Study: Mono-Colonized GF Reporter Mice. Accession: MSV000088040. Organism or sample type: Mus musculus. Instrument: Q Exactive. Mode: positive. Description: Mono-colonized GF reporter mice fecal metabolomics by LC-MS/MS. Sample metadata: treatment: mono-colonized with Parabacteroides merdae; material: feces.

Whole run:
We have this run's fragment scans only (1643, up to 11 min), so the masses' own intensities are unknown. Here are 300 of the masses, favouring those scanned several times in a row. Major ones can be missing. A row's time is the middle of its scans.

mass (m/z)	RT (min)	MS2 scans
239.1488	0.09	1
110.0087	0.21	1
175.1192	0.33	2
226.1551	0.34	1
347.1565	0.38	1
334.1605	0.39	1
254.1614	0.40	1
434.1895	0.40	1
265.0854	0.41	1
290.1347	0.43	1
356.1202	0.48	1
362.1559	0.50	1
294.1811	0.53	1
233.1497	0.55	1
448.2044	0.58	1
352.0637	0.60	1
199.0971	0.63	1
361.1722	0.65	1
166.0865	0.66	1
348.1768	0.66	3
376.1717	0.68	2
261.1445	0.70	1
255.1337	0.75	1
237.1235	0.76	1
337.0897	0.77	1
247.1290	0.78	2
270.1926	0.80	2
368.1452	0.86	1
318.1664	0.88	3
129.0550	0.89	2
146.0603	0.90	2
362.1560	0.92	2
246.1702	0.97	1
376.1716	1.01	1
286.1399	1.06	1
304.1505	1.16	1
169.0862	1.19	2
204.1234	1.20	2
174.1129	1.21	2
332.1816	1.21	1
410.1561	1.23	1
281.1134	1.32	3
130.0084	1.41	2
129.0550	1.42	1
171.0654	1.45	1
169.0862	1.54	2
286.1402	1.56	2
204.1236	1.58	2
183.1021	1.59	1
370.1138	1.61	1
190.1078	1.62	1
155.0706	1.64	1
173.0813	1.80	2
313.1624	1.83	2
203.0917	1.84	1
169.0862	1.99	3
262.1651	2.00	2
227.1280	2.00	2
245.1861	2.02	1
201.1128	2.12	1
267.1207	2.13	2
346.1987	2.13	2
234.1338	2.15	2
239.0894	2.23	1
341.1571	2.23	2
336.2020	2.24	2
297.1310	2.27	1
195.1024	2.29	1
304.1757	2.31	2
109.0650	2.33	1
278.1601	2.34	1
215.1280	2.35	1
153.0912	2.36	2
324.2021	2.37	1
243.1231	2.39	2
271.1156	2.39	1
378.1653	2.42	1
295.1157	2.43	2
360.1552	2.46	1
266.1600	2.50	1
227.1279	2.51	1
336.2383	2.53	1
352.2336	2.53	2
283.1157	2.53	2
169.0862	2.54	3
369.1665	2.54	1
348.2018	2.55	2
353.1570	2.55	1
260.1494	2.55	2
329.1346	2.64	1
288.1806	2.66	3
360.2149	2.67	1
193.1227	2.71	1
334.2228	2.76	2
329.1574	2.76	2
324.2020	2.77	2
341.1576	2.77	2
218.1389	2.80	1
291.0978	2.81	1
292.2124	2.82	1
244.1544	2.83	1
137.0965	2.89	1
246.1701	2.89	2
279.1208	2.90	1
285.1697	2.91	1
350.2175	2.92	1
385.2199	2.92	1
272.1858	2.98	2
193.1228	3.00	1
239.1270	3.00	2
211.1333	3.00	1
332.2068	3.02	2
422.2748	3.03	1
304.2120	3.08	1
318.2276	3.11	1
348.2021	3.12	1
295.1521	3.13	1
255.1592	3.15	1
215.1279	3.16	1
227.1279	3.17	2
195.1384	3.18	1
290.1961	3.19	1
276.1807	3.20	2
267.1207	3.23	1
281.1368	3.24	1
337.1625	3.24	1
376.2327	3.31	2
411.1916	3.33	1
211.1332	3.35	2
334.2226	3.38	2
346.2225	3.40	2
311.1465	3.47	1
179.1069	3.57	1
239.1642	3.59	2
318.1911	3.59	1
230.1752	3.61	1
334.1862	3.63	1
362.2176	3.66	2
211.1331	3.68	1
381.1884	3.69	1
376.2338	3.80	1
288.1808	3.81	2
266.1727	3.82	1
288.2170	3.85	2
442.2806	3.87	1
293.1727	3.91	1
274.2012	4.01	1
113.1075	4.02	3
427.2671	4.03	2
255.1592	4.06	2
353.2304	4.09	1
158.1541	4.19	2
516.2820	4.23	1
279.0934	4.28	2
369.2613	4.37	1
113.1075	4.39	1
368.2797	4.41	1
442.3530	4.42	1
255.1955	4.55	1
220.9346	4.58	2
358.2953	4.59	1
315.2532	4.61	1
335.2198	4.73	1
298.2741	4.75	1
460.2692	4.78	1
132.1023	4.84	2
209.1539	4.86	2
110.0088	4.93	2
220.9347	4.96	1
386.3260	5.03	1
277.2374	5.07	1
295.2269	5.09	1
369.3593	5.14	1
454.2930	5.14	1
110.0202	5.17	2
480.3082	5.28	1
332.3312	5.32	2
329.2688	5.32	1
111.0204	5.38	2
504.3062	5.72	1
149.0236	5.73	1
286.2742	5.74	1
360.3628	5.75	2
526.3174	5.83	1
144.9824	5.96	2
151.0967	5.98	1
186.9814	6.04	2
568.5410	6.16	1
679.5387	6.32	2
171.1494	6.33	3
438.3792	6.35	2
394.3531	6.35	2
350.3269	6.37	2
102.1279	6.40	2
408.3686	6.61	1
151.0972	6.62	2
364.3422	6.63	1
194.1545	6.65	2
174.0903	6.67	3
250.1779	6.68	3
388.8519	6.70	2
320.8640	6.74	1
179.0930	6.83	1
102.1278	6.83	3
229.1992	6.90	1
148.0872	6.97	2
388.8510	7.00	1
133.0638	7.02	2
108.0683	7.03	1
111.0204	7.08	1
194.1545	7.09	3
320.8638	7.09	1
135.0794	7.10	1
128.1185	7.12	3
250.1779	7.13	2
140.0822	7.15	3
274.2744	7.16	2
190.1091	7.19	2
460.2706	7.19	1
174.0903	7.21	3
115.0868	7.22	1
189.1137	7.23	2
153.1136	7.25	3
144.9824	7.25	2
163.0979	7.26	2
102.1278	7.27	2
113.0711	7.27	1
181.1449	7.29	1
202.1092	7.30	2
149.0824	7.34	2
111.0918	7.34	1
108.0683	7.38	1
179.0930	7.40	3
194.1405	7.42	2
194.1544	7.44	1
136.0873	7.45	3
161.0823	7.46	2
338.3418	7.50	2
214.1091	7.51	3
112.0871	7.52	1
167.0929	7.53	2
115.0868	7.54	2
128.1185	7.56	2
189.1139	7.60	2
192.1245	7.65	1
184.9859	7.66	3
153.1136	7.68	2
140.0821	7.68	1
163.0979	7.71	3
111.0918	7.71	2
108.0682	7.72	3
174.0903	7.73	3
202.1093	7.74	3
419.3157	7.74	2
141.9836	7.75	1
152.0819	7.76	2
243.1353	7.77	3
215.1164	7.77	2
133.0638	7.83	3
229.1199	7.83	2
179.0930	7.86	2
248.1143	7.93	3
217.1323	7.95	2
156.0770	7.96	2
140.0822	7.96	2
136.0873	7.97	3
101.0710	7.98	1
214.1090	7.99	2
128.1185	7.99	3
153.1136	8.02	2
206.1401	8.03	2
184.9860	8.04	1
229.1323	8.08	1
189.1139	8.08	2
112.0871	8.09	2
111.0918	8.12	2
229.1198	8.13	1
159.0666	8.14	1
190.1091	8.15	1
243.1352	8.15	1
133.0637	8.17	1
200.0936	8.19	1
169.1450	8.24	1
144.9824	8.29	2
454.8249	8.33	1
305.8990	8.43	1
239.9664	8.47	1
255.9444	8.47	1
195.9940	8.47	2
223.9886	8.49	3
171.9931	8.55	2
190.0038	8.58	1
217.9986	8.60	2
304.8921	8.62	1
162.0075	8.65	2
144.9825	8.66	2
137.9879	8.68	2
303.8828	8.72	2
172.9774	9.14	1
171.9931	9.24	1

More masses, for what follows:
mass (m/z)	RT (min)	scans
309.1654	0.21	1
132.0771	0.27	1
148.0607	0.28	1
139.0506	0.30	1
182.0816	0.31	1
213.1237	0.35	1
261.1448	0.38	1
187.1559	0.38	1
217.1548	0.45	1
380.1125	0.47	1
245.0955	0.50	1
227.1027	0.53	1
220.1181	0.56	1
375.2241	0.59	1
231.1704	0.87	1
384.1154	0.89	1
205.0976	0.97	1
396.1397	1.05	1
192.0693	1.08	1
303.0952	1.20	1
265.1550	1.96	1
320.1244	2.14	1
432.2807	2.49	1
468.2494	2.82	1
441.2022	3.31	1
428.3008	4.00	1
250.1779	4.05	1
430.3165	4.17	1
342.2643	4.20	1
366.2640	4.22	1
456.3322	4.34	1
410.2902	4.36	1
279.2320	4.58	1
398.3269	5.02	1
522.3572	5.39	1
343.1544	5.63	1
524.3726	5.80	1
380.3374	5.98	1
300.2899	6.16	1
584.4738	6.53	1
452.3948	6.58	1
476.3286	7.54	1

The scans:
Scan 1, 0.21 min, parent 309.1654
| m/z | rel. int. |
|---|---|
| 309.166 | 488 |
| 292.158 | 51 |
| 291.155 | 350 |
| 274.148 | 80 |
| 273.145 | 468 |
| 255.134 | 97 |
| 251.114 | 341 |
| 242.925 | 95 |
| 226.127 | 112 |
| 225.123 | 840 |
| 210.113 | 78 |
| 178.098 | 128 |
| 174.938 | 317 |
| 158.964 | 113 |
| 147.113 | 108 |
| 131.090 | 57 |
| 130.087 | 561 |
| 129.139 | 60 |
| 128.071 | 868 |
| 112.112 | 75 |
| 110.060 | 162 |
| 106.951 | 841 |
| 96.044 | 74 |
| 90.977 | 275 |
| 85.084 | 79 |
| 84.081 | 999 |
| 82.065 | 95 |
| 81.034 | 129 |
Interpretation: Likely fructosyl-lysine, NC(CCCCNCC(=O)C(O)C(O)C(O)CO)C(=O)O or a close isomer (C12H24N2O7, [M+H]+). Confidence 0.76.
Structure candidates for C12H24N2O7 [M+H]+, most likely first:
48% fructosyl-lysine, NC(CCCCNCC(=O)C(O)C(O)C(O)CO)C(=O)O
5% NC(CCCCNC1(CO)OC(CO)C(O)C1O)C(=O)O
4% NC(CCCCNCC1(O)OCC(O)C(O)C1O)C(=O)O
4% NCCCCC(NCC1(O)OC(CO)C(O)C1O)C(=O)O
3% NCCCCC(NCC(=O)C(O)C(O)C(O)CO)C(=O)O
36% other
Peaks:
81.034: C5H5O+
82.065: C5H8N+
84.081: C5H10N+
96.044: C5H6NO+
110.060: C6H8NO+
112.112: C7H14N+
128.071: C6H10NO2+
129.139: C7H17N2+
130.087: C6H12NO2+
147.113: C6H15N2O2+
210.113: C11H16NO3+
225.123: C11H17N2O3+
251.114: C10H19O7+ (C2H6N2 lost)
255.134: C12H19N2O4+ (3 H2O lost)
273.145: C12H21N2O5+ (2 H2O lost)
291.155: C12H23N2O6+ (H2O lost)
309.166: C12H25N2O7+ (precursor)

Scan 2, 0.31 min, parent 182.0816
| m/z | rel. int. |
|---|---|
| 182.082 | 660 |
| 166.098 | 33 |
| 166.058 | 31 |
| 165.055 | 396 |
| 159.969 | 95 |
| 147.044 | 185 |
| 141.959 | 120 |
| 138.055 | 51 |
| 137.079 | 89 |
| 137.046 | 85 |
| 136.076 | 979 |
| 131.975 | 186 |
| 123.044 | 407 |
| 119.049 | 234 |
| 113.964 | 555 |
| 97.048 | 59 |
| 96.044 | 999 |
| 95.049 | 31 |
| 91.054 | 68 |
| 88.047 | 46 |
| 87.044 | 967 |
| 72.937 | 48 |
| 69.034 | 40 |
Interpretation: Likely Tyrosine, NC(Cc1ccc(O)cc1)C(=O)O or a close isomer (C9H11NO3, [M+H]+). Confidence 0.82.
Structure candidates for C9H11NO3 [M+H]+, most likely first:
34% Tyrosine, NC(Cc1ccc(O)cc1)C(=O)O
66% other
Peaks:
87.044: C4H7O2+ (C5H5NO lost)
91.054: C7H7+ (C2H5NO3 lost)
96.044: C5H6NO+ (C4H6O2 lost)
119.049: C8H7O+ (CH5NO2 lost)
123.044: C7H7O2+ (C2H5NO lost)
136.076: C8H10NO+ (CH2O2 lost)
138.055: C7H8NO2+ (C2H4O lost)
147.044: C9H7O2+ (H2O + NH3 lost)
165.055: C9H9O3+ (NH3 lost)
182.082: C9H12NO3+ (precursor)

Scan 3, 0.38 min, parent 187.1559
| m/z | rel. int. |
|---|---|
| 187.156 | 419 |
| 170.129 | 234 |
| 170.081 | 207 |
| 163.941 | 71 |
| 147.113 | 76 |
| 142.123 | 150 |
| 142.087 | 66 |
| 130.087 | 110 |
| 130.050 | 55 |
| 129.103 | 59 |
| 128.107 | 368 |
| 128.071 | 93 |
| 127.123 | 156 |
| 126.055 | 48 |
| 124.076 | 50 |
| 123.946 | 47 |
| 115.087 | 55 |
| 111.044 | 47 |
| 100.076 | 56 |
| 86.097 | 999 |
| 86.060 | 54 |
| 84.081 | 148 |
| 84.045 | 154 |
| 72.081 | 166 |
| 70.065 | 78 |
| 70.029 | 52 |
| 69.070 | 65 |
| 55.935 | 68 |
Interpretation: [M+H]+ of C8H18N4O; a weak lead is C3:0 Agmatine, CCC(=O)NCCCCNC(=N)N or something close to it. Confidence 0.57.
Structure candidates for C8H18N4O [M+H]+, most likely first:
33% C3:0 Agmatine, CCC(=O)NCCCCNC(=N)N
67% other
Peaks:
69.070: C5H9+
70.029: C3H4NO+
70.065: C4H8N+
72.081: C4H10N+
84.045: C4H6NO+
84.081: C5H10N+
86.060: C4H8NO+
86.097: C5H12N+
100.076: C5H10NO+ (C3H9N3 lost)
115.087: C5H11N2O+ (C3H8N2 lost)
127.123: C7H15N2+ (CH4N2O lost)
128.107: C7H14NO+ (CH5N3 lost)
129.103: C6H13N2O+ (C2H6N2 lost)
170.129: C8H16N3O+ (NH3 lost)
187.156: C8H19N4O+ (precursor)

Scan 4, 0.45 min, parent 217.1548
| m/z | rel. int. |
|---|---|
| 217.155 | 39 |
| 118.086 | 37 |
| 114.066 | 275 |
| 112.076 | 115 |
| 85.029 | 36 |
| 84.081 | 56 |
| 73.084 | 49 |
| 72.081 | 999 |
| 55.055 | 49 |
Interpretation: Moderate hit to Valylvaline, CC(C)C(N)C(=O)NC(C(=O)O)C(C)C; C10H20N2O3 as [M+H]+. The formula is firmer than the structure. Class: Organic acids and derivatives > Carboxylic acids and derivatives.
Peaks:
55.055: C4H7+
72.081: C4H10N+
118.086: C5H12NO2+ (C5H9NO lost)
217.155: C10H21N2O3+ (precursor)

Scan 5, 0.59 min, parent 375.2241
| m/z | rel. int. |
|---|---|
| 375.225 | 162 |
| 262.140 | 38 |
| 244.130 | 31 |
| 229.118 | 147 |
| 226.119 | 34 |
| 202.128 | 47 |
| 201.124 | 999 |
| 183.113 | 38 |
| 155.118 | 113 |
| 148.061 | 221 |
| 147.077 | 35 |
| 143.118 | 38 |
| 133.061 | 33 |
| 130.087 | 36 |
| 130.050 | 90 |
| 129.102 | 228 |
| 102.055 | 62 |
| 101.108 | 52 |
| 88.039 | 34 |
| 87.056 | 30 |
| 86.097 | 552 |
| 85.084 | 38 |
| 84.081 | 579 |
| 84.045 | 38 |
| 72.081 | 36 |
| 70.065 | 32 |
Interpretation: [M+H]+ of C16H30N4O6; a weak lead is Lys-Ile-Asp, CCC(C)C(NC(=O)C(N)CCCCN)C(=O)NC(CC(=O)O)C(=O)O or something close to it. Confidence 0.52.
Peaks:
84.081: C5H10N+
86.097: C5H12N+
101.108: C5H13N2+
102.055: C4H8NO2+
129.102: C6H13N2O+
130.050: C5H8NO3+
148.061: C5H10NO4+
155.118: C8H15N2O+
201.124: C9H17N2O3+
229.118: C10H17N2O4+
375.225: C16H31N4O6+ (precursor)

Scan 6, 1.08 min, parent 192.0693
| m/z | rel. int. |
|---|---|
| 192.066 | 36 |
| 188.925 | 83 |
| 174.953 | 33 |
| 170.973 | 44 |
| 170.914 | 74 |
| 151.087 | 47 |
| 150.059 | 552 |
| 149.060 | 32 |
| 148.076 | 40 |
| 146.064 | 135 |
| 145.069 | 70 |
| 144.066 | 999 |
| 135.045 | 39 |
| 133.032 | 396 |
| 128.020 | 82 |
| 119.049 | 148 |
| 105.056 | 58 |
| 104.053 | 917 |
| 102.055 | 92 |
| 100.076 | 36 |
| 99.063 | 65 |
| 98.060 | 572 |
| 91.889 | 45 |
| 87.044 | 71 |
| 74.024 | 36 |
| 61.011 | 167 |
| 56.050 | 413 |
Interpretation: Neutral formula C7H13NO3S ([M+H]+); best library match N-acetyl-dl-methionine, SMILES CSCCC(N=C(C)O)C(=O)O. Ambiguous: CCCC(=O)NC(CS)C(=O)O fits too. Belongs to Carboxylic acids and derivatives.
Peaks:
56.050: C3H6N+
61.011: C2H5S+
74.024: C2H4NO2+
98.060: C5H8NO+ (C2H6O2S lost)
102.055: C4H8NO2+ (C3H6OS lost)
104.053: C4H10NS+ (C3H4O3 lost)
133.032: C5H9O2S+ (C2H5NO lost)
144.066: C6H10NO3+ (CH4S lost)
146.064: C6H12NOS+ (CH2O2 lost)
150.059: C5H12NO2S+ (C2H2O lost)

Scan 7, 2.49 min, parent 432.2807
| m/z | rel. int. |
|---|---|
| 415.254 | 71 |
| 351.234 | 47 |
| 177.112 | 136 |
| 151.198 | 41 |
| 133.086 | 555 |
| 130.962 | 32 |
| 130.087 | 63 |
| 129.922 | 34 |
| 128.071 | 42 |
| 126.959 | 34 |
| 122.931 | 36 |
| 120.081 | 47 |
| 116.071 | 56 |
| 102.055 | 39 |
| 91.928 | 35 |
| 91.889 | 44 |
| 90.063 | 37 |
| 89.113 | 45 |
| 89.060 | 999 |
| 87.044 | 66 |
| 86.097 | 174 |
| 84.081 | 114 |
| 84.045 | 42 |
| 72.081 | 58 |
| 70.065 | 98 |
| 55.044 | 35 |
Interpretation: Likely Nonaethylene glycol, OCCOCCOCCOCCOCCOCCOCCOCCOCCO (C18H38O10, [M+NH4]+). Confidence 0.82. Class: Organooxygen compounds.
Structure candidates for C18H38O10 [M+NH4]+, most likely first:
82% Nonaethylene glycol, OCCOCCOCCOCCOCCOCCOCCOCCOCCO
18% other
Peaks:
87.044: C4H7O2+
89.060: C4H9O2+ (piece *CCOCCO)
133.086: C6H13O3+ (piece *CCOCCOCCO)
177.112: C8H17O4+ (piece *CCOCCOCCOCCO)
415.254: C18H39O10+ (NH3 lost)

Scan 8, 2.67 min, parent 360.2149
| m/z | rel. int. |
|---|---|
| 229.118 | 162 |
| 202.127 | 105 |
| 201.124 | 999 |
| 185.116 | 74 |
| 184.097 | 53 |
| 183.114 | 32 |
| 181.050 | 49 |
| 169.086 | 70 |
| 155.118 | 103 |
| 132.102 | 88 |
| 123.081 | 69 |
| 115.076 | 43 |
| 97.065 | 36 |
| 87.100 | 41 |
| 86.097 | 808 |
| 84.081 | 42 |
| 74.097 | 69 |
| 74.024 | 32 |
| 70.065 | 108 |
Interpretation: [M+H]+ of C16H29N3O6; a weak lead is Asp-Ile-Ile, CCC(C)C(NC(=O)C(NC(=O)C(N)CC(=O)O)C(C)CC)C(=O)O or something close to it. Confidence 0.51.
Peaks:
70.065: C4H8N+
74.097: C4H12N+
84.081: C5H10N+
86.097: C5H12N+
115.076: C6H11O2+
123.081: C8H11O+
132.102: C6H14NO2+
155.118: C8H15N2O+
169.086: C9H13O3+
181.050: C9H9O4+
184.097: C9H14NO3+
201.124: C9H17N2O3+
229.118: C10H17N2O4+

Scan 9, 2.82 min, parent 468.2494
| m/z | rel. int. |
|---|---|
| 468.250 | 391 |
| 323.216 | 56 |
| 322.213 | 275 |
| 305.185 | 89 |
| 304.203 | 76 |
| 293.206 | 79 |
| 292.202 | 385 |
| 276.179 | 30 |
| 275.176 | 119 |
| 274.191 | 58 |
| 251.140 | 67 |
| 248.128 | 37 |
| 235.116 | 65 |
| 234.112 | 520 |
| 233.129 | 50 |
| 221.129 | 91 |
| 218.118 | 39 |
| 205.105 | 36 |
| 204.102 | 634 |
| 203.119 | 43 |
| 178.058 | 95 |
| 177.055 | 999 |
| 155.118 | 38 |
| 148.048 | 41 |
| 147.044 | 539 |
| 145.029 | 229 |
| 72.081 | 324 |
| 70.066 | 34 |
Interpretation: [M+H]+ of C26H33N3O5; a weak lead is COc1cc(C=CC(=O)NCCCCN(CCCN)C(=O)C=Cc2ccc(O)cc2)ccc1O or something close to it. Confidence 0.53. Class: Cinnamic acids and derivatives.
Structure candidates for C26H33N3O5 [M+H]+, most likely first:
12% COc1cc(C=CC(=O)NCCCCN(CCCN)C(=O)C=Cc2ccc(O)cc2)ccc1O
11% COc1cc(C=CC(=O)NCCCCNCCCNC(=O)C=Cc2ccc(O)cc2)ccc1O
10% COc1cc(C=CC(=O)N(CCCCN)CCCNC(=O)C=Cc2ccc(O)cc2)ccc1O
5% COc1cc(C=CC(=O)NCCCNCCCCNC(=O)C=Cc2ccc(O)cc2)ccc1O
62% other
Peaks:
72.081: C4H10N+
145.029: C9H5O2+
147.044: C9H7O2+
177.055: C10H9O3+
203.119: C12H15N2O+
204.102: C12H14NO2+
221.129: C12H17N2O2+
233.129: C13H17N2O2+
234.112: C13H16NO3+
251.140: C13H19N2O3+
274.191: C16H24N3O+
275.176: C16H23N2O2+
292.202: C16H26N3O2+
304.203: C17H26N3O2+
305.185: C17H25N2O3+
322.213: C17H28N3O3+
468.250: C26H34N3O5+ (precursor)

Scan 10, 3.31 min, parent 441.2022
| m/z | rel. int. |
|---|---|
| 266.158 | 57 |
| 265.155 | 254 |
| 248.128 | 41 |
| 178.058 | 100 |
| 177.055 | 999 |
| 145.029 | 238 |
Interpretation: C24H28N2O6, seen as [M+H]+. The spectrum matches Diferuloyl putrescine, COc1cc(C=CC(=O)NCCCCNC(=O)C=Cc2ccc(O)c(OC)c2)ccc1O (MSI level 2). Compound class: Benzenoids / Phenols.
Peaks:
145.029: C9H5O2+
177.055: C10H9O3+ feruloyl acylium
248.128: C14H18NO3+ (piece *CCCCNC(=O)C=Cc1ccc(O)c(OC)c1)
265.155: C14H21N2O3+ (piece *NCCCCNC(=O)C=Cc1ccc(O)c(OC)c1)

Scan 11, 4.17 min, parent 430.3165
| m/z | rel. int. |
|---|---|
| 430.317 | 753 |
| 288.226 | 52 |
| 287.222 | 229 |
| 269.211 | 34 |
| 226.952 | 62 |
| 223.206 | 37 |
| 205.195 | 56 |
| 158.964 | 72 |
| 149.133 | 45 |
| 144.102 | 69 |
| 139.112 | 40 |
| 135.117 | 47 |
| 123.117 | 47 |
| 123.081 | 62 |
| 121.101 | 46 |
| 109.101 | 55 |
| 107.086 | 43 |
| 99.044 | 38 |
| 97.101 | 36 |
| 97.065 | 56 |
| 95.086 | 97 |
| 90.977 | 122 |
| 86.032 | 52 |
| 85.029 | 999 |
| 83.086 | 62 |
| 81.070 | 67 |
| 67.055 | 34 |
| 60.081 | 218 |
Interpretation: CAR 16:1;O2, C23H43NO6, [M+H]+; acylcarnitine by its class-specific fragments. Only the carbons, unsaturation and extra oxygens of the chain are known.
Peaks:
60.081: C3H10N+
81.070: C6H9+
83.086: C6H11+
85.029: C4H5O2+
95.086: C7H11+
97.065: C6H9O+
107.086: C8H11+
109.101: C8H13+
121.101: C9H13+
123.081: C8H11O+
123.117: C9H15+
135.117: C10H15+
144.102: C7H14NO2+
149.133: C11H17+
205.195: C15H25+
287.222: C16H31O4+
430.317: C23H44NO6+ (precursor)

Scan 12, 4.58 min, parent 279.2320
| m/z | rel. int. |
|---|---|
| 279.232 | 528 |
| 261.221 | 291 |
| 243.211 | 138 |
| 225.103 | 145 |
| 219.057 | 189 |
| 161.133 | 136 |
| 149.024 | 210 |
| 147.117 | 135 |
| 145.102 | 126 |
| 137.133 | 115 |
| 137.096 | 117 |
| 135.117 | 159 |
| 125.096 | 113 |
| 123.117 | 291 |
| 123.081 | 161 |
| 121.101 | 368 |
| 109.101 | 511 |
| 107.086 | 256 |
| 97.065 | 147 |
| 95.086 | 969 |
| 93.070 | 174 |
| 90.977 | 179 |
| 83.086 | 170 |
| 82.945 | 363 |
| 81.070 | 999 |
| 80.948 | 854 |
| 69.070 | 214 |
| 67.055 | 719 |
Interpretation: A weak lead: FA 18:2;O, C18H32O3, [M+H-H2O]+. Confidence 0.55.
Peaks:
67.055: C5H7+
69.070: C5H9+
81.070: C6H9+
83.086: C6H11+
93.070: C7H9+
95.086: C7H11+
97.065: C6H9O+
107.086: C8H11+
109.101: C8H13+
121.101: C9H13+
123.081: C8H11O+
123.117: C9H15+
125.096: C8H13O+
135.117: C10H15+
137.096: C9H13O+
137.133: C10H17+
145.102: C11H13+
147.117: C11H15+
161.133: C12H17+
243.211: C18H27+ (2 H2O lost)
261.221: C18H29O+ (H2O lost)
279.232: C18H31O2+ (precursor)

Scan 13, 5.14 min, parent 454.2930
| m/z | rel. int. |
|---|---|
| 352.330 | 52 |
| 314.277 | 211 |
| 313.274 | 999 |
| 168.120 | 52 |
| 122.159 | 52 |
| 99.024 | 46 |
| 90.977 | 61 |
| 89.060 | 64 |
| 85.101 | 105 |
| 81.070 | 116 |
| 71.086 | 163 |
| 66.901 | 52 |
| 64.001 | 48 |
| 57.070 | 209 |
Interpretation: lysophosphatidylethanolamine; LPE 16:0; C21H44NO7P; [M+H]+.
Peaks:
57.070: C4H9+
71.086: C5H11+
81.070: C6H9+
85.101: C6H13+
89.060: C4H9O2+
313.274: C19H37O3+

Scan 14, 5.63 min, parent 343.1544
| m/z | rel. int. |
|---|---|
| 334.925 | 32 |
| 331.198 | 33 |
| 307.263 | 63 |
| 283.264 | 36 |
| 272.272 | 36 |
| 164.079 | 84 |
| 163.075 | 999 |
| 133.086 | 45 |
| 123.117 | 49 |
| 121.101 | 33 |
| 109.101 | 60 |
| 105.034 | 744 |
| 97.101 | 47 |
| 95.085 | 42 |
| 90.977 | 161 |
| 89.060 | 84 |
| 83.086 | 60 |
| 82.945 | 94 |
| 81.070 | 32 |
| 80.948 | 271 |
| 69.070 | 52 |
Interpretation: [M+H]+ of C20H22O5; a weak lead is Di(propylene glycol) dibenzoate, CC(COCC(C)OC(=O)c1ccccc1)OC(=O)c1ccccc1 or something close to it. Confidence 0.66. Class: Benzene and substituted derivatives.
Structure candidates for C20H22O5 [M+H]+, most likely first:
29% Di(propylene glycol) dibenzoate, CC(COCC(C)OC(=O)c1ccccc1)OC(=O)c1ccccc1
18% 2-(2-benzoyloxypropoxy)propyl benzoate, CC(COC(=O)c1ccccc1)OCC(C)OC(=O)c1ccccc1
9% 3-(3-benzoyloxypropoxy)propyl benzoate, O=C(OCCCOCCCOC(=O)c1ccccc1)c1ccccc1
4% 1-(1-benzoyloxypropoxy)propyl benzoate, CCC(OC(=O)c1ccccc1)OC(CC)OC(=O)c1ccccc1
40% other
Peaks:
69.070: C5H9+
83.086: C6H11+
95.085: C7H11+
97.101: C7H13+
105.034: C7H5O+
109.101: C8H13+
123.117: C9H15+
163.075: C10H11O2+

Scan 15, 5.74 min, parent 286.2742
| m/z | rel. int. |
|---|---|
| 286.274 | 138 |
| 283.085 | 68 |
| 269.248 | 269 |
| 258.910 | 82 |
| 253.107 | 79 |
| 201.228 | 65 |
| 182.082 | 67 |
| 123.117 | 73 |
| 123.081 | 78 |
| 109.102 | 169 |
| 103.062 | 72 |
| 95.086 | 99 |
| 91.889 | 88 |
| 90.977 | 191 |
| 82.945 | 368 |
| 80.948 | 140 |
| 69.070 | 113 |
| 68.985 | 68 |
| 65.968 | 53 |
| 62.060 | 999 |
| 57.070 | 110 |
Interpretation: N-acylethanolamine; NAE 15:0; C17H35NO2; [M+H]+. The spectrum gives chain length, not branching or attachment site.
Peaks:
57.070: C4H9+
62.060: C2H8NO+
69.070: C5H9+
95.086: C7H11+
109.102: C8H13+
123.081: C8H11O+
123.117: C9H15+
269.248: C17H33O2+ (NH3 lost)
286.274: C17H36NO2+ (precursor)

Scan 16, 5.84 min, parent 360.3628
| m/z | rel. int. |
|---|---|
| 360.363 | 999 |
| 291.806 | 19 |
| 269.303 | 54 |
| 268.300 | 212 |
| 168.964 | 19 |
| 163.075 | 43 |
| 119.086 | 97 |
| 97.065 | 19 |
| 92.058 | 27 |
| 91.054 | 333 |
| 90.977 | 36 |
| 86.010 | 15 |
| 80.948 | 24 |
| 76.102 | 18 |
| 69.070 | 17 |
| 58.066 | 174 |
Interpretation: Cetalkonium, CCCCCCCCCCCCCCCC[N+](C)(C)Cc1ccccc1 or a close isomer (C25H46N, [M]+). Confidence 0.93. Class: Benzene and substituted derivatives.
Peaks:
58.066: C3H8N+
69.070: C5H9+
91.054: C7H7+
119.086: C9H11+
268.300: C18H38N+ (C7H8 lost)
360.363: C25H46N+ (precursor)

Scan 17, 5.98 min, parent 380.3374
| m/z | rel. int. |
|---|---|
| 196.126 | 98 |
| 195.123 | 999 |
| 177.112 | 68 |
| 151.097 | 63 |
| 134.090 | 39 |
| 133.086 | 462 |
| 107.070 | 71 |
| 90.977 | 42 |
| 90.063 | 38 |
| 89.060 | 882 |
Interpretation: [M+NH4]+ of C20H42O5; a weak lead is 3,6,9,12-Tetraoxatetracosan-1-ol, CCCCCCCCCCCCOCCOCCOCCOCCO or something close to it. Confidence 0.69. Class: Organooxygen compounds.
Peaks:
107.070: C4H11O3+
151.097: C6H15O4+
195.123: C8H19O5+

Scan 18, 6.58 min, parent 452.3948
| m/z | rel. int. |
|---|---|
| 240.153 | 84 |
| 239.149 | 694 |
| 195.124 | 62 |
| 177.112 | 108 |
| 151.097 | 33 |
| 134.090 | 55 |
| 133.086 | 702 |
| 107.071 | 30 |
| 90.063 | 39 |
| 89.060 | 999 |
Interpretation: Likely CCCCCCCCCCCCCCOCCOCCOCCOCCOCCO or a close isomer (C24H50O6, [M+NH4]+). Confidence 0.74. Class: Organooxygen compounds.
Peaks:
195.124: C8H19O5+
239.149: C10H23O6+

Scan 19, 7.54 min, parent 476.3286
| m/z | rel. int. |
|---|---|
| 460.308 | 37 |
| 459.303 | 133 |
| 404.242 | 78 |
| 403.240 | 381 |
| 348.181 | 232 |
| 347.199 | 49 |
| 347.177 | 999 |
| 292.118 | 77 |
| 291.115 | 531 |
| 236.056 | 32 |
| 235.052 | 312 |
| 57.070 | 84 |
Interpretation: Tentatively bis(2,4-ditert-butylphenyl) hydrogen phosphite, CC(C)(C)c1ccc(OP(O)Oc2ccc(C(C)(C)C)cc2C(C)(C)C)c(C(C)(C)C)c1 (C28H43O3P, [M+NH4]+). Confidence 0.59. Class: Benzene and substituted derivatives.
Structure candidates for C28H43O3P [M+NH4]+, most likely first:
59% bis(2,4-ditert-butylphenyl) hydrogen phosphite, CC(C)(C)c1ccc(OP(O)Oc2ccc(C(C)(C)C)cc2C(C)(C)C)c(C(C)(C)C)c1
41% other
Peaks:
57.070: C4H9+
235.052: C12H12O3P+
291.115: C16H20O3P+
347.177: C20H28O3P+
403.240: C24H36O3P+ (C4H11N lost)
459.303: C28H44O3P+ (NH3 lost)

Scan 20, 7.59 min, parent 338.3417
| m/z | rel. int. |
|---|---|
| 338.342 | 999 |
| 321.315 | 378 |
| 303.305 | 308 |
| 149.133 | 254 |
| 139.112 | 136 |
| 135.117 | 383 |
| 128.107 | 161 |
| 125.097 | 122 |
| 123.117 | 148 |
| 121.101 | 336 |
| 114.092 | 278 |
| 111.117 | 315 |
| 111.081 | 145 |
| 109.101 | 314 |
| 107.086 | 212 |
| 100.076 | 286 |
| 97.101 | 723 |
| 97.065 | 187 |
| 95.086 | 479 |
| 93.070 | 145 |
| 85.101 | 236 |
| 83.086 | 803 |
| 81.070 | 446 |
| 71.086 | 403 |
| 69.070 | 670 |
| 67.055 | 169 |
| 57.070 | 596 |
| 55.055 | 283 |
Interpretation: FA 22:1 amide, C22H43NO, [M+H]+ (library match). The chain is known only by its carbons and double bonds. Belongs to fatty acid amide.
Peaks:
55.055: C4H7+
57.070: C4H9+
67.055: C5H7+
69.070: C5H9+
71.086: C5H11+
81.070: C6H9+
83.086: C6H11+
85.101: C6H13+
93.070: C7H9+
95.086: C7H11+
97.065: C6H9O+
97.101: C7H13+
100.076: C5H10NO+
107.086: C8H11+
109.101: C8H13+
111.081: C7H11O+
111.117: C8H15+
114.092: C6H12NO+
121.101: C9H13+
123.117: C9H15+
125.097: C8H13O+
128.107: C7H14NO+
135.117: C10H15+
139.112: C9H15O+
149.133: C11H17+
303.305: C22H39+ (H2O + NH3 lost)
321.315: C22H41O+ (NH3 lost)
338.342: C22H44NO+ (precursor)

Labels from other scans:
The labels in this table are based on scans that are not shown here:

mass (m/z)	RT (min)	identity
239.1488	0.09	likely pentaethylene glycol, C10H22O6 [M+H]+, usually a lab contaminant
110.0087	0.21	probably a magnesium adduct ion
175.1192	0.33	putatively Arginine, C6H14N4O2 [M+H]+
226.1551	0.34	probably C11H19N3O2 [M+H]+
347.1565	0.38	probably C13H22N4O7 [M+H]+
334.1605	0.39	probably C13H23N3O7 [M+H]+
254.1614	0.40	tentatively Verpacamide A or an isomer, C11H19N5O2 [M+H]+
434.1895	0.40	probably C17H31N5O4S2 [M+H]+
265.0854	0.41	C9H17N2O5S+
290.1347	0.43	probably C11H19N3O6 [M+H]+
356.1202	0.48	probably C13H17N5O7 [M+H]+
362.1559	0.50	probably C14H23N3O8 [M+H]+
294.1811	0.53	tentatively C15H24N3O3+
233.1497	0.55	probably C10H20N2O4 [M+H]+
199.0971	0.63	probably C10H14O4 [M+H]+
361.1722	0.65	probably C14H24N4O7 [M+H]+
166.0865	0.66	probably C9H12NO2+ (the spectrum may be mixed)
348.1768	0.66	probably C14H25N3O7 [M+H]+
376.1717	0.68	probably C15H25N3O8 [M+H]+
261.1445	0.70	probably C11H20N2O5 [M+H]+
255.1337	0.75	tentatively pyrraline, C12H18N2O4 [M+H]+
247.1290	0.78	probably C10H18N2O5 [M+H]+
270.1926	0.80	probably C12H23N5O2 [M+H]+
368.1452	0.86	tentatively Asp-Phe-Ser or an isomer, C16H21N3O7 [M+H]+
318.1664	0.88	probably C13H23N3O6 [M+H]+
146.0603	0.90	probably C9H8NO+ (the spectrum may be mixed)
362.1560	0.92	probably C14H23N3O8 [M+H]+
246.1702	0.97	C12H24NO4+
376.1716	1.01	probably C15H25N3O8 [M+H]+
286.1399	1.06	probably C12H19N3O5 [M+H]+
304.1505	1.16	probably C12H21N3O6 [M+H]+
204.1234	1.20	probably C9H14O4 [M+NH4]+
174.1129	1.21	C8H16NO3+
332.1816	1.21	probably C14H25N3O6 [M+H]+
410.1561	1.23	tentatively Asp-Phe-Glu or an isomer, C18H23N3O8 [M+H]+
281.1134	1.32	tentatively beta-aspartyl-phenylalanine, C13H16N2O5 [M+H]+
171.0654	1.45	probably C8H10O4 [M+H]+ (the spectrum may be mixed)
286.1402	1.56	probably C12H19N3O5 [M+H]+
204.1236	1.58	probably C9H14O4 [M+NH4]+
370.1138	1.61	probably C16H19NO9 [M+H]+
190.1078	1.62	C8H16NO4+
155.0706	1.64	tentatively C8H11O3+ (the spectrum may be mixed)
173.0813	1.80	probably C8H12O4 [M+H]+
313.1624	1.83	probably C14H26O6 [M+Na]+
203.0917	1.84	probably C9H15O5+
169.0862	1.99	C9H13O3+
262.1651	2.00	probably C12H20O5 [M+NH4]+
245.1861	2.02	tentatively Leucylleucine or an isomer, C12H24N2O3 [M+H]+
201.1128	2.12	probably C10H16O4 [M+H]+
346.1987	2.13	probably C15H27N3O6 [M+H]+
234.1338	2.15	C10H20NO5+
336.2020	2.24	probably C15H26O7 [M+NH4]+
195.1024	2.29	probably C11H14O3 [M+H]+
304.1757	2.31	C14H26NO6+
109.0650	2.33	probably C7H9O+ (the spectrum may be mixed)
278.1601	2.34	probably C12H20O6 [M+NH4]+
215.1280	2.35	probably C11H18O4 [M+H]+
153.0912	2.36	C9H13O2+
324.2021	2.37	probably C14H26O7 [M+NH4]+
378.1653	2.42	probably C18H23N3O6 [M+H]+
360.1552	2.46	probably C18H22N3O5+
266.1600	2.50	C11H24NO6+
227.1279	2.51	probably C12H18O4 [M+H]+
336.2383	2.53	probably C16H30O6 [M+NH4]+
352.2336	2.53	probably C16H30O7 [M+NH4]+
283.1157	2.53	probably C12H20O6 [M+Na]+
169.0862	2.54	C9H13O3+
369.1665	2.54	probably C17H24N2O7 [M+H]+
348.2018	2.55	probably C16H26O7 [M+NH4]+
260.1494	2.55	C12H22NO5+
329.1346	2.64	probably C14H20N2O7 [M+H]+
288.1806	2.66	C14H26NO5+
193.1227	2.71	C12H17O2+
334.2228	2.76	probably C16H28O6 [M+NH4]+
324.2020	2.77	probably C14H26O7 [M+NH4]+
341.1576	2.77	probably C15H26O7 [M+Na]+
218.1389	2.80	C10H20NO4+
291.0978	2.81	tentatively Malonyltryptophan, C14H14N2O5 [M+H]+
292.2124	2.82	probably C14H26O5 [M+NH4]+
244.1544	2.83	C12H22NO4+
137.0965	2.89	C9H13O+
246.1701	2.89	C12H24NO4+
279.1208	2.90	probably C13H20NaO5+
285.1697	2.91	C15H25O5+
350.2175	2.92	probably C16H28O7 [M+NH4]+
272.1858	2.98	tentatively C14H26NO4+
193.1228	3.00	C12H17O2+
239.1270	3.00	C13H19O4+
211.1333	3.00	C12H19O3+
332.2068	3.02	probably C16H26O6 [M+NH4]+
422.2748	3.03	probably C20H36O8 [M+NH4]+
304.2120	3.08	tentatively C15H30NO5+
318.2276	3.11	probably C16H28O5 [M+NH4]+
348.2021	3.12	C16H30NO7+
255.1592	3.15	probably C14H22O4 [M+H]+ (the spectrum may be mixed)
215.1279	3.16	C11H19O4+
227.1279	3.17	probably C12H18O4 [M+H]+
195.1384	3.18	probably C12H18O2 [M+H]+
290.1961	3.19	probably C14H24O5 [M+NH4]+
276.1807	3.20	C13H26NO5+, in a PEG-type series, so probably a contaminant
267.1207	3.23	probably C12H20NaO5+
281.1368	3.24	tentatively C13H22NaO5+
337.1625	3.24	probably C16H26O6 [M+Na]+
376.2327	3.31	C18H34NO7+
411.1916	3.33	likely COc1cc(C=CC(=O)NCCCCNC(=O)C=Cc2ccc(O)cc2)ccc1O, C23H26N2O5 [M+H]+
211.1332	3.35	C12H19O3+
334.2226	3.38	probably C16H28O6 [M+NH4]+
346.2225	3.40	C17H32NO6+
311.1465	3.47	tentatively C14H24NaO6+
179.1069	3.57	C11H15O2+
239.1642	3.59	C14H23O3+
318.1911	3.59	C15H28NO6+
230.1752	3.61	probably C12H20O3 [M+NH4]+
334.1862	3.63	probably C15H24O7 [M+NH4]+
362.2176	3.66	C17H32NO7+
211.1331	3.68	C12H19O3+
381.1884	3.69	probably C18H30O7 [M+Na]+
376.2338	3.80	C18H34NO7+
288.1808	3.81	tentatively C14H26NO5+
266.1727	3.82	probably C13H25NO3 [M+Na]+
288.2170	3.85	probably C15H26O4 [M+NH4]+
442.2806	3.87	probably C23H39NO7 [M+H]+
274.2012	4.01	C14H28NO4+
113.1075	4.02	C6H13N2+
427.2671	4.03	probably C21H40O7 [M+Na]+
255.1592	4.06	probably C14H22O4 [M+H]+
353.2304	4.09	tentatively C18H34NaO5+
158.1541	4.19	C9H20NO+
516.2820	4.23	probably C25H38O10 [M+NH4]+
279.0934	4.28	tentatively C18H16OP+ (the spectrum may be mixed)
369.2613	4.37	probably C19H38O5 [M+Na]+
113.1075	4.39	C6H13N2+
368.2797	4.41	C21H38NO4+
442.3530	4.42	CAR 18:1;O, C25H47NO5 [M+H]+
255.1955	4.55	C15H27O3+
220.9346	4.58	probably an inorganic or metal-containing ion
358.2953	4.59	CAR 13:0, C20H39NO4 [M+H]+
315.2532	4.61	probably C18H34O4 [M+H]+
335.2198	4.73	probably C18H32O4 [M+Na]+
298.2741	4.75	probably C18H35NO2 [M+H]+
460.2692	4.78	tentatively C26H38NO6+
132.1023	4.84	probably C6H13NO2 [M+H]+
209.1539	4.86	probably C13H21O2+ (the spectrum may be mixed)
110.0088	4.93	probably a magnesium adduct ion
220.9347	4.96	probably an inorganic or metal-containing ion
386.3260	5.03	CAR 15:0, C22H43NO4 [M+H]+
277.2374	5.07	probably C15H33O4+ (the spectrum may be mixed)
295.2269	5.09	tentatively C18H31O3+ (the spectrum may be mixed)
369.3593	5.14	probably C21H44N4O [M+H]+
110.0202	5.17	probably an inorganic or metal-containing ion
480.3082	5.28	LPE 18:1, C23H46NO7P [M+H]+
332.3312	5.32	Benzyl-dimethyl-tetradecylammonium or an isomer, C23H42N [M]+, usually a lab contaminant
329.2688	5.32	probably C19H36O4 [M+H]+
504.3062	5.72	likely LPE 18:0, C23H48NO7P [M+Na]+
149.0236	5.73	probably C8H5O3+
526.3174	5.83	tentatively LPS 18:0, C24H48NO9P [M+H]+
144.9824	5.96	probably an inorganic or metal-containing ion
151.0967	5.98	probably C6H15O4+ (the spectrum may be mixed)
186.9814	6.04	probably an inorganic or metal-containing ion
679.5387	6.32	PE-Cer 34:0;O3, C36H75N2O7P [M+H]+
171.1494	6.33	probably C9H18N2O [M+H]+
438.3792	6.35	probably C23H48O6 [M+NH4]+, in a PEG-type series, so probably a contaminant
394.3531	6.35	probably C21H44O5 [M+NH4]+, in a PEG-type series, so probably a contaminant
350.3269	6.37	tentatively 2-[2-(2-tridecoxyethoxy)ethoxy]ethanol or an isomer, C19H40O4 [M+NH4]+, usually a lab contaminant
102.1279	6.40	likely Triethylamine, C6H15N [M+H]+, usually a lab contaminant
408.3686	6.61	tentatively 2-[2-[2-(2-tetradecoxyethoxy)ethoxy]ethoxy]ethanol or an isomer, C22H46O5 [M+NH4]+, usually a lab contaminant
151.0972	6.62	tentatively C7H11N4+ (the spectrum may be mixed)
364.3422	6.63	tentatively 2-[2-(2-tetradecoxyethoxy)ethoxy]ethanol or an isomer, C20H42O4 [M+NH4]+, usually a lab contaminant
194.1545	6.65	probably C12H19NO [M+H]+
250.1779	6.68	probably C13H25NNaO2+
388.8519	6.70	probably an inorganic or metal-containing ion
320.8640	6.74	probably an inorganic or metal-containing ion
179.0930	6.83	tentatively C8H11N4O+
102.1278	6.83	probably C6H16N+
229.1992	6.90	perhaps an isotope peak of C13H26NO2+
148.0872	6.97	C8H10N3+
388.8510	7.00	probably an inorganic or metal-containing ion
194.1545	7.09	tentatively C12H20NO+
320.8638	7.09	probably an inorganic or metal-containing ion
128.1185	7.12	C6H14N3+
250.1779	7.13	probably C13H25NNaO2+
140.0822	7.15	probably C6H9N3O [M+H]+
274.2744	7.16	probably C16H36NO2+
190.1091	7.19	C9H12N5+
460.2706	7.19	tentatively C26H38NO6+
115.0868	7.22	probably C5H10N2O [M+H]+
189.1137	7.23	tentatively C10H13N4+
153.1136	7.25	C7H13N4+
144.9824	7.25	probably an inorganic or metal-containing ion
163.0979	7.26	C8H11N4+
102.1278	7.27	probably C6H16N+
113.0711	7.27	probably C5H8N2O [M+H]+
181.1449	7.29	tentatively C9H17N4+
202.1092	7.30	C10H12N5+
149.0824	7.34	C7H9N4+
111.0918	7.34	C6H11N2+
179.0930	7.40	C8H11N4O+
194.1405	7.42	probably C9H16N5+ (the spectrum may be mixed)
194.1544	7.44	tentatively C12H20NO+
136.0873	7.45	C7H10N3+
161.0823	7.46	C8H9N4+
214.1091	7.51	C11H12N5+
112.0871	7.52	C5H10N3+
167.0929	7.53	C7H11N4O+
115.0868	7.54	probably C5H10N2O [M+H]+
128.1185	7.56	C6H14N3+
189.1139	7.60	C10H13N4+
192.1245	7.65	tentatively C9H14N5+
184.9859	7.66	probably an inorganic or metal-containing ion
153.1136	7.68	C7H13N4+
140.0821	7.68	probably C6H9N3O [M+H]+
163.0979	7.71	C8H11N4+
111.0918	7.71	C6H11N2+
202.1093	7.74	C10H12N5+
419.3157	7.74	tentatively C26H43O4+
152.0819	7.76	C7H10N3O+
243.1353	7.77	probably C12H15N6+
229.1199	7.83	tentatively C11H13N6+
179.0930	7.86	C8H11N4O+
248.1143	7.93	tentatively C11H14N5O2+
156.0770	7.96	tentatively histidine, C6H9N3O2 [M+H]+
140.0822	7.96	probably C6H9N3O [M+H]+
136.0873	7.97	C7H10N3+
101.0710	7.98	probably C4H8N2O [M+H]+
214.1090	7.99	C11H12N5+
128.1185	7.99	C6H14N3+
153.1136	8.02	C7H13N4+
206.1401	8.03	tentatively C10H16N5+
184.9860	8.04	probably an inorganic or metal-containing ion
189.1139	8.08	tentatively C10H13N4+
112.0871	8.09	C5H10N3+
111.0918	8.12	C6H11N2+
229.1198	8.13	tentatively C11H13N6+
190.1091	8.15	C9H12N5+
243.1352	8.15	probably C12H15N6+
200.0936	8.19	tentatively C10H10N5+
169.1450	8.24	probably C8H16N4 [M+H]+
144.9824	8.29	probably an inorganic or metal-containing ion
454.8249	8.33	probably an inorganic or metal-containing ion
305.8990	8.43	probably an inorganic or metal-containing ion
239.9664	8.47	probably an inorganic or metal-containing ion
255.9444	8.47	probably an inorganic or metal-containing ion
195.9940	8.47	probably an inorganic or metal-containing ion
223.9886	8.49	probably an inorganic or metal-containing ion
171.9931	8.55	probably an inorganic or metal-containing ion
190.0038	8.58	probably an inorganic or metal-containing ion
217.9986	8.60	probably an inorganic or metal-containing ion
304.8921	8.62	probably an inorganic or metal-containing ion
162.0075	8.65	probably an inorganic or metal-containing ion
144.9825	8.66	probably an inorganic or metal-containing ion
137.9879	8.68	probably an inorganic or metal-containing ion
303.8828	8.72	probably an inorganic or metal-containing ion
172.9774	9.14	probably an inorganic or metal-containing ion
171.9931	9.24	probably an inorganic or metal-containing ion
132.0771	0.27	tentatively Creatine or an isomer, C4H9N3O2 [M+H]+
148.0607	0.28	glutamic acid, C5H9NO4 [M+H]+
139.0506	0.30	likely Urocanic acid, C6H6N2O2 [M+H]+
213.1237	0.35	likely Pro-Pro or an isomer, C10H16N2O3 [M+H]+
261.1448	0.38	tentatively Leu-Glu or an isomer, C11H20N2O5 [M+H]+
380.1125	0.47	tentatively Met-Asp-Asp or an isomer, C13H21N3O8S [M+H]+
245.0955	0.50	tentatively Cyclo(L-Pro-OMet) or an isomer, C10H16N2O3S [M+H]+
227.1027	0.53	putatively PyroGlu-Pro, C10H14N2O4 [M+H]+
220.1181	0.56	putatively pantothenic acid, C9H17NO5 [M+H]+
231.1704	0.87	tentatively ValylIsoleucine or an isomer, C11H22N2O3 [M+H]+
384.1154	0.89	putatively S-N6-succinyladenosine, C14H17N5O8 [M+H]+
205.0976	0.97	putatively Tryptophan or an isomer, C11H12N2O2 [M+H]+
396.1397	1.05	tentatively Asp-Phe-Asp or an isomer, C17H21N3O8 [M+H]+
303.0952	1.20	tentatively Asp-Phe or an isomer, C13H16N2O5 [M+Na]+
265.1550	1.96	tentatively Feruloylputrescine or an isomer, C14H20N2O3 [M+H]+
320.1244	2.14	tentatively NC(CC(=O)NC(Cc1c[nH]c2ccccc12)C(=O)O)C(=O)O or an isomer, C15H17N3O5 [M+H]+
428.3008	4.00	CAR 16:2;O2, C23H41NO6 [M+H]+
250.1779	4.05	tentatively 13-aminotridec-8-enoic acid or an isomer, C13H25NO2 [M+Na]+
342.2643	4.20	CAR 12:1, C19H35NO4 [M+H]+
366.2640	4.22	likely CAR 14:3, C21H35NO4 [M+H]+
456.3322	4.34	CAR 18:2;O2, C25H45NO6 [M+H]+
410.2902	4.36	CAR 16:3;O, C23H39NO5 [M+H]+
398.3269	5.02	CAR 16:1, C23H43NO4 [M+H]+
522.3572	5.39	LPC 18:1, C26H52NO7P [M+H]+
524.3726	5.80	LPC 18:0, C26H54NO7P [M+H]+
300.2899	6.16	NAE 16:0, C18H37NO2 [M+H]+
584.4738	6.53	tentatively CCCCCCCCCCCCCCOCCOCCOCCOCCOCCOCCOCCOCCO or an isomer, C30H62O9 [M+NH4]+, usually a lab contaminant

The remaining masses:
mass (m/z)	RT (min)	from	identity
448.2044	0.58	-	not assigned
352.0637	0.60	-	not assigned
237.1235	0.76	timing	probably [M+H-H2O]+ of the molecule that gives 255.1337 (tentatively pyrraline)
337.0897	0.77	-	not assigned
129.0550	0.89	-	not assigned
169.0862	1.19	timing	probably [M+H-H2O]+ of the molecule that gives 204.1234 (C9H14O4)
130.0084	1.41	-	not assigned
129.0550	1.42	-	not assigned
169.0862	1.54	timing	probably [M+H-H2O]+ of the molecule that gives 204.1236 (C9H14O4)
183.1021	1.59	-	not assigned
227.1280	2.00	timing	probably [M+H-H2O]+ of the molecule that gives 262.1651 (C12H20O5)
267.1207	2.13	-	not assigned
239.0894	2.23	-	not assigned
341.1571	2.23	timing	probably [M+Na]+ of the molecule that gives 336.2020 (C15H26O7)
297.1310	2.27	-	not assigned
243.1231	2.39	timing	probably [M+H-H2O]+ of the molecule that gives 278.1601 (C12H20O6)
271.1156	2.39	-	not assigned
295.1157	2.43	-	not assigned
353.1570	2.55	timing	probably [M+Na]+ of the molecule that gives 348.2018 (C16H26O7)
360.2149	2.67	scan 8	tentatively Asp-Ile-Ile or an isomer, C16H29N3O6 [M+H]+
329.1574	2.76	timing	probably [M+Na]+ of the molecule that gives 324.2020 (C14H26O7)
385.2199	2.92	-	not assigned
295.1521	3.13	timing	probably [M+Na]+ of the molecule that gives 290.1961 (C14H24O5)
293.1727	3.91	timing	probably [M+Na]+ of the molecule that gives 288.2170 (C15H26O4)
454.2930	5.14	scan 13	LPE 16:0, C21H44NO7P [M+H]+
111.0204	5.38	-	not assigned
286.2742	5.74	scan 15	NAE 15:0, C17H35NO2 [M+H]+
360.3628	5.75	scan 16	Cetalkonium or an isomer, C25H46N [M]+, usually a lab contaminant
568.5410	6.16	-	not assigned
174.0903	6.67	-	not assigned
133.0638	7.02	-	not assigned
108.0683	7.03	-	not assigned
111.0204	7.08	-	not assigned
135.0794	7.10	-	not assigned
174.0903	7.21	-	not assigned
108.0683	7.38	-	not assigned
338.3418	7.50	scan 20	putatively FA 22:1 amide, C22H43NO [M+H]+, usually a lab contaminant
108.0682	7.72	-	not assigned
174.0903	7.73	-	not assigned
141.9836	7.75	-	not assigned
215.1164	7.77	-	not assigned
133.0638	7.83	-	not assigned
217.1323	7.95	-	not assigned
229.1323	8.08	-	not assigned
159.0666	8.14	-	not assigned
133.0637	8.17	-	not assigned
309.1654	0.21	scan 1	likely fructosyl-lysine or an isomer, C12H24N2O7 [M+H]+
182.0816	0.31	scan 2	likely Tyrosine or an isomer, C9H11NO3 [M+H]+
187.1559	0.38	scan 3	tentatively C3:0 Agmatine or an isomer, C8H18N4O [M+H]+
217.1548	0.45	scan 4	tentatively Valylvaline or an isomer, C10H20N2O3 [M+H]+
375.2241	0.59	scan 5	tentatively Lys-Ile-Asp or an isomer, C16H30N4O6 [M+H]+
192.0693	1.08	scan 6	putatively N-acetyl-dl-methionine or an isomer, C7H13NO3S [M+H]+
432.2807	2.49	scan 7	likely Nonaethylene glycol, C18H38O10 [M+NH4]+, usually a lab contaminant
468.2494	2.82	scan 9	tentatively COc1cc(C=CC(=O)NCCCCN(CCCN)C(=O)C=Cc2ccc(O)cc2)ccc1O or an isomer, C26H33N3O5 [M+H]+
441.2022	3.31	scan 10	putatively Diferuloyl putrescine, C24H28N2O6 [M+H]+
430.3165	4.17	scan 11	CAR 16:1;O2, C23H43NO6 [M+H]+
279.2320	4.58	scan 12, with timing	tentatively FA 18:2;O, C18H32O3 [M+H-H2O]+, though it may just be [M+H-2H2O]+ of the molecule that gives 315.2532 (C18H34O4)
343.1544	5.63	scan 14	tentatively Di(propylene glycol) dibenzoate or an isomer, C20H22O5 [M+H]+, usually a lab contaminant
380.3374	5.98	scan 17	tentatively 3,6,9,12-Tetraoxatetracosan-1-ol or an isomer, C20H42O5 [M+NH4]+, usually a lab contaminant
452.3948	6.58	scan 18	likely CCCCCCCCCCCCCCOCCOCCOCCOCCOCCO or an isomer, C24H50O6 [M+NH4]+, usually a lab contaminant
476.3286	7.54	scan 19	tentatively bis(2,4-ditert-butylphenyl) hydrogen phosphite, C28H43O3P [M+NH4]+, usually a lab contaminant

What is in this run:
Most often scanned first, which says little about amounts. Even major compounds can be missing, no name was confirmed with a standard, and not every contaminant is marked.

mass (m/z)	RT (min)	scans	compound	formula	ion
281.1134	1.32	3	tentatively beta-aspartyl-phenylalanine	C13H16N2O5	[M+H]+
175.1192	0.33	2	putatively Arginine	C6H14N4O2	[M+H]+
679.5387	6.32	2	PE-Cer 34:0;O3	C36H75N2O7P	[M+H]+
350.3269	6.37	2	tentatively 2-[2-(2-tridecoxyethoxy)ethoxy]ethanol or an isomer, usually a lab contaminant	C19H40O4	[M+NH4]+
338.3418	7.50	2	putatively FA 22:1 amide, usually a lab contaminant	C22H43NO	[M+H]+
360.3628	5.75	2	Cetalkonium or an isomer, usually a lab contaminant	C25H46N	[M]+
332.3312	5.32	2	Benzyl-dimethyl-tetradecylammonium or an isomer, usually a lab contaminant	C23H42N	[M]+
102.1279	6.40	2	likely Triethylamine, usually a lab contaminant	C6H15N	[M+H]+
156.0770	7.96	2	tentatively histidine	C6H9N3O2	[M+H]+
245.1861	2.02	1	tentatively Leucylleucine or an isomer	C12H24N2O3	[M+H]+
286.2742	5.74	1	NAE 15:0	C17H35NO2	[M+H]+
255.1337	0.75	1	tentatively pyrraline	C12H18N2O4	[M+H]+
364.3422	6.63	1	tentatively 2-[2-(2-tetradecoxyethoxy)ethoxy]ethanol or an isomer, usually a lab contaminant	C20H42O4	[M+NH4]+
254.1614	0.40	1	tentatively Verpacamide A or an isomer	C11H19N5O2	[M+H]+
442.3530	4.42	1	CAR 18:1;O	C25H47NO5	[M+H]+
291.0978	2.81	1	tentatively Malonyltryptophan	C14H14N2O5	[M+H]+
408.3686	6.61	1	tentatively 2-[2-[2-(2-tetradecoxyethoxy)ethoxy]ethoxy]ethanol or an isomer, usually a lab contaminant	C22H46O5	[M+NH4]+
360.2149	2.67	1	tentatively Asp-Ile-Ile or an isomer	C16H29N3O6	[M+H]+
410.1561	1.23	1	tentatively Asp-Phe-Glu or an isomer	C18H23N3O8	[M+H]+
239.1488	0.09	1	likely pentaethylene glycol, usually a lab contaminant	C10H22O6	[M+H]+
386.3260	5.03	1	CAR 15:0	C22H43NO4	[M+H]+
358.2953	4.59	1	CAR 13:0	C20H39NO4	[M+H]+
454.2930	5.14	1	LPE 16:0	C21H44NO7P	[M+H]+
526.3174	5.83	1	tentatively LPS 18:0	C24H48NO9P	[M+H]+
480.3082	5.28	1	LPE 18:1	C23H46NO7P	[M+H]+
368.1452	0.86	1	tentatively Asp-Phe-Ser or an isomer	C16H21N3O7	[M+H]+
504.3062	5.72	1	likely LPE 18:0	C23H48NO7P	[M+Na]+
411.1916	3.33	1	likely COc1cc(C=CC(=O)NCCCCNC(=O)C=Cc2ccc(O)cc2)ccc1O	C23H26N2O5	[M+H]+
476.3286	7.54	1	tentatively bis(2,4-ditert-butylphenyl) hydrogen phosphite, usually a lab contaminant	C28H43O3P	[M+NH4]+
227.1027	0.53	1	putatively PyroGlu-Pro	C10H14N2O4	[M+H]+
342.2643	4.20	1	CAR 12:1	C19H35NO4	[M+H]+
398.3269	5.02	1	CAR 16:1	C23H43NO4	[M+H]+
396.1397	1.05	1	tentatively Asp-Phe-Asp or an isomer	C17H21N3O8	[M+H]+
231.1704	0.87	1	tentatively ValylIsoleucine or an isomer	C11H22N2O3	[M+H]+
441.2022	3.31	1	putatively Diferuloyl putrescine	C24H28N2O6	[M+H]+
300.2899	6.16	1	NAE 16:0	C18H37NO2	[M+H]+
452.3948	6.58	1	likely CCCCCCCCCCCCCCOCCOCCOCCOCCOCCO or an isomer, usually a lab contaminant	C24H50O6	[M+NH4]+
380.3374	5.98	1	tentatively 3,6,9,12-Tetraoxatetracosan-1-ol or an isomer, usually a lab contaminant	C20H42O5	[M+NH4]+
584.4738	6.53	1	tentatively CCCCCCCCCCCCCCOCCOCCOCCOCCOCCOCCOCCOCCO or an isomer, usually a lab contaminant	C30H62O9	[M+NH4]+
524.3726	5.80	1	LPC 18:0	C26H54NO7P	[M+H]+
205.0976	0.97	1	putatively Tryptophan or an isomer	C11H12N2O2	[M+H]+
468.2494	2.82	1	tentatively COc1cc(C=CC(=O)NCCCCN(CCCN)C(=O)C=Cc2ccc(O)cc2)ccc1O or an isomer	C26H33N3O5	[M+H]+
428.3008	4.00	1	CAR 16:2;O2	C23H41NO6	[M+H]+
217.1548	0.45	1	tentatively Valylvaline or an isomer	C10H20N2O3	[M+H]+
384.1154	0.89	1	putatively S-N6-succinyladenosine	C14H17N5O8	[M+H]+
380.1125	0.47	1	tentatively Met-Asp-Asp or an isomer	C13H21N3O8S	[M+H]+
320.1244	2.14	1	tentatively NC(CC(=O)NC(Cc1c[nH]c2ccccc12)C(=O)O)C(=O)O or an isomer	C15H17N3O5	[M+H]+
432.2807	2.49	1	likely Nonaethylene glycol, usually a lab contaminant	C18H38O10	[M+NH4]+
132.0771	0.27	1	tentatively Creatine or an isomer	C4H9N3O2	[M+H]+
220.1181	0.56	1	putatively pantothenic acid	C9H17NO5	[M+H]+
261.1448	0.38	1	tentatively Leu-Glu or an isomer	C11H20N2O5	[M+H]+
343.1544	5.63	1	tentatively Di(propylene glycol) dibenzoate or an isomer, usually a lab contaminant	C20H22O5	[M+H]+
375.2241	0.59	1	tentatively Lys-Ile-Asp or an isomer	C16H30N4O6	[M+H]+
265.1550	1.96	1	tentatively Feruloylputrescine or an isomer	C14H20N2O3	[M+H]+
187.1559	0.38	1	tentatively C3:0 Agmatine or an isomer	C8H18N4O	[M+H]+
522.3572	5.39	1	LPC 18:1	C26H52NO7P	[M+H]+
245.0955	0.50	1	tentatively Cyclo(L-Pro-OMet) or an isomer	C10H16N2O3S	[M+H]+
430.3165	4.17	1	CAR 16:1;O2	C23H43NO6	[M+H]+
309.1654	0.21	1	likely fructosyl-lysine or an isomer	C12H24N2O7	[M+H]+
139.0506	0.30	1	likely Urocanic acid	C6H6N2O2	[M+H]+
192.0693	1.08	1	putatively N-acetyl-dl-methionine or an isomer	C7H13NO3S	[M+H]+
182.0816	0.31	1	likely Tyrosine or an isomer	C9H11NO3	[M+H]+
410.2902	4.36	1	CAR 16:3;O	C23H39NO5	[M+H]+
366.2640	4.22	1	likely CAR 14:3	C21H35NO4	[M+H]+
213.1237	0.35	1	likely Pro-Pro or an isomer	C10H16N2O3	[M+H]+
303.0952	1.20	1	tentatively Asp-Phe or an isomer	C13H16N2O5	[M+Na]+
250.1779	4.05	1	tentatively 13-aminotridec-8-enoic acid or an isomer	C13H25NO2	[M+Na]+
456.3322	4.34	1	CAR 18:2;O2	C25H45NO6	[M+H]+
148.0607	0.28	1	glutamic acid	C5H9NO4	[M+H]+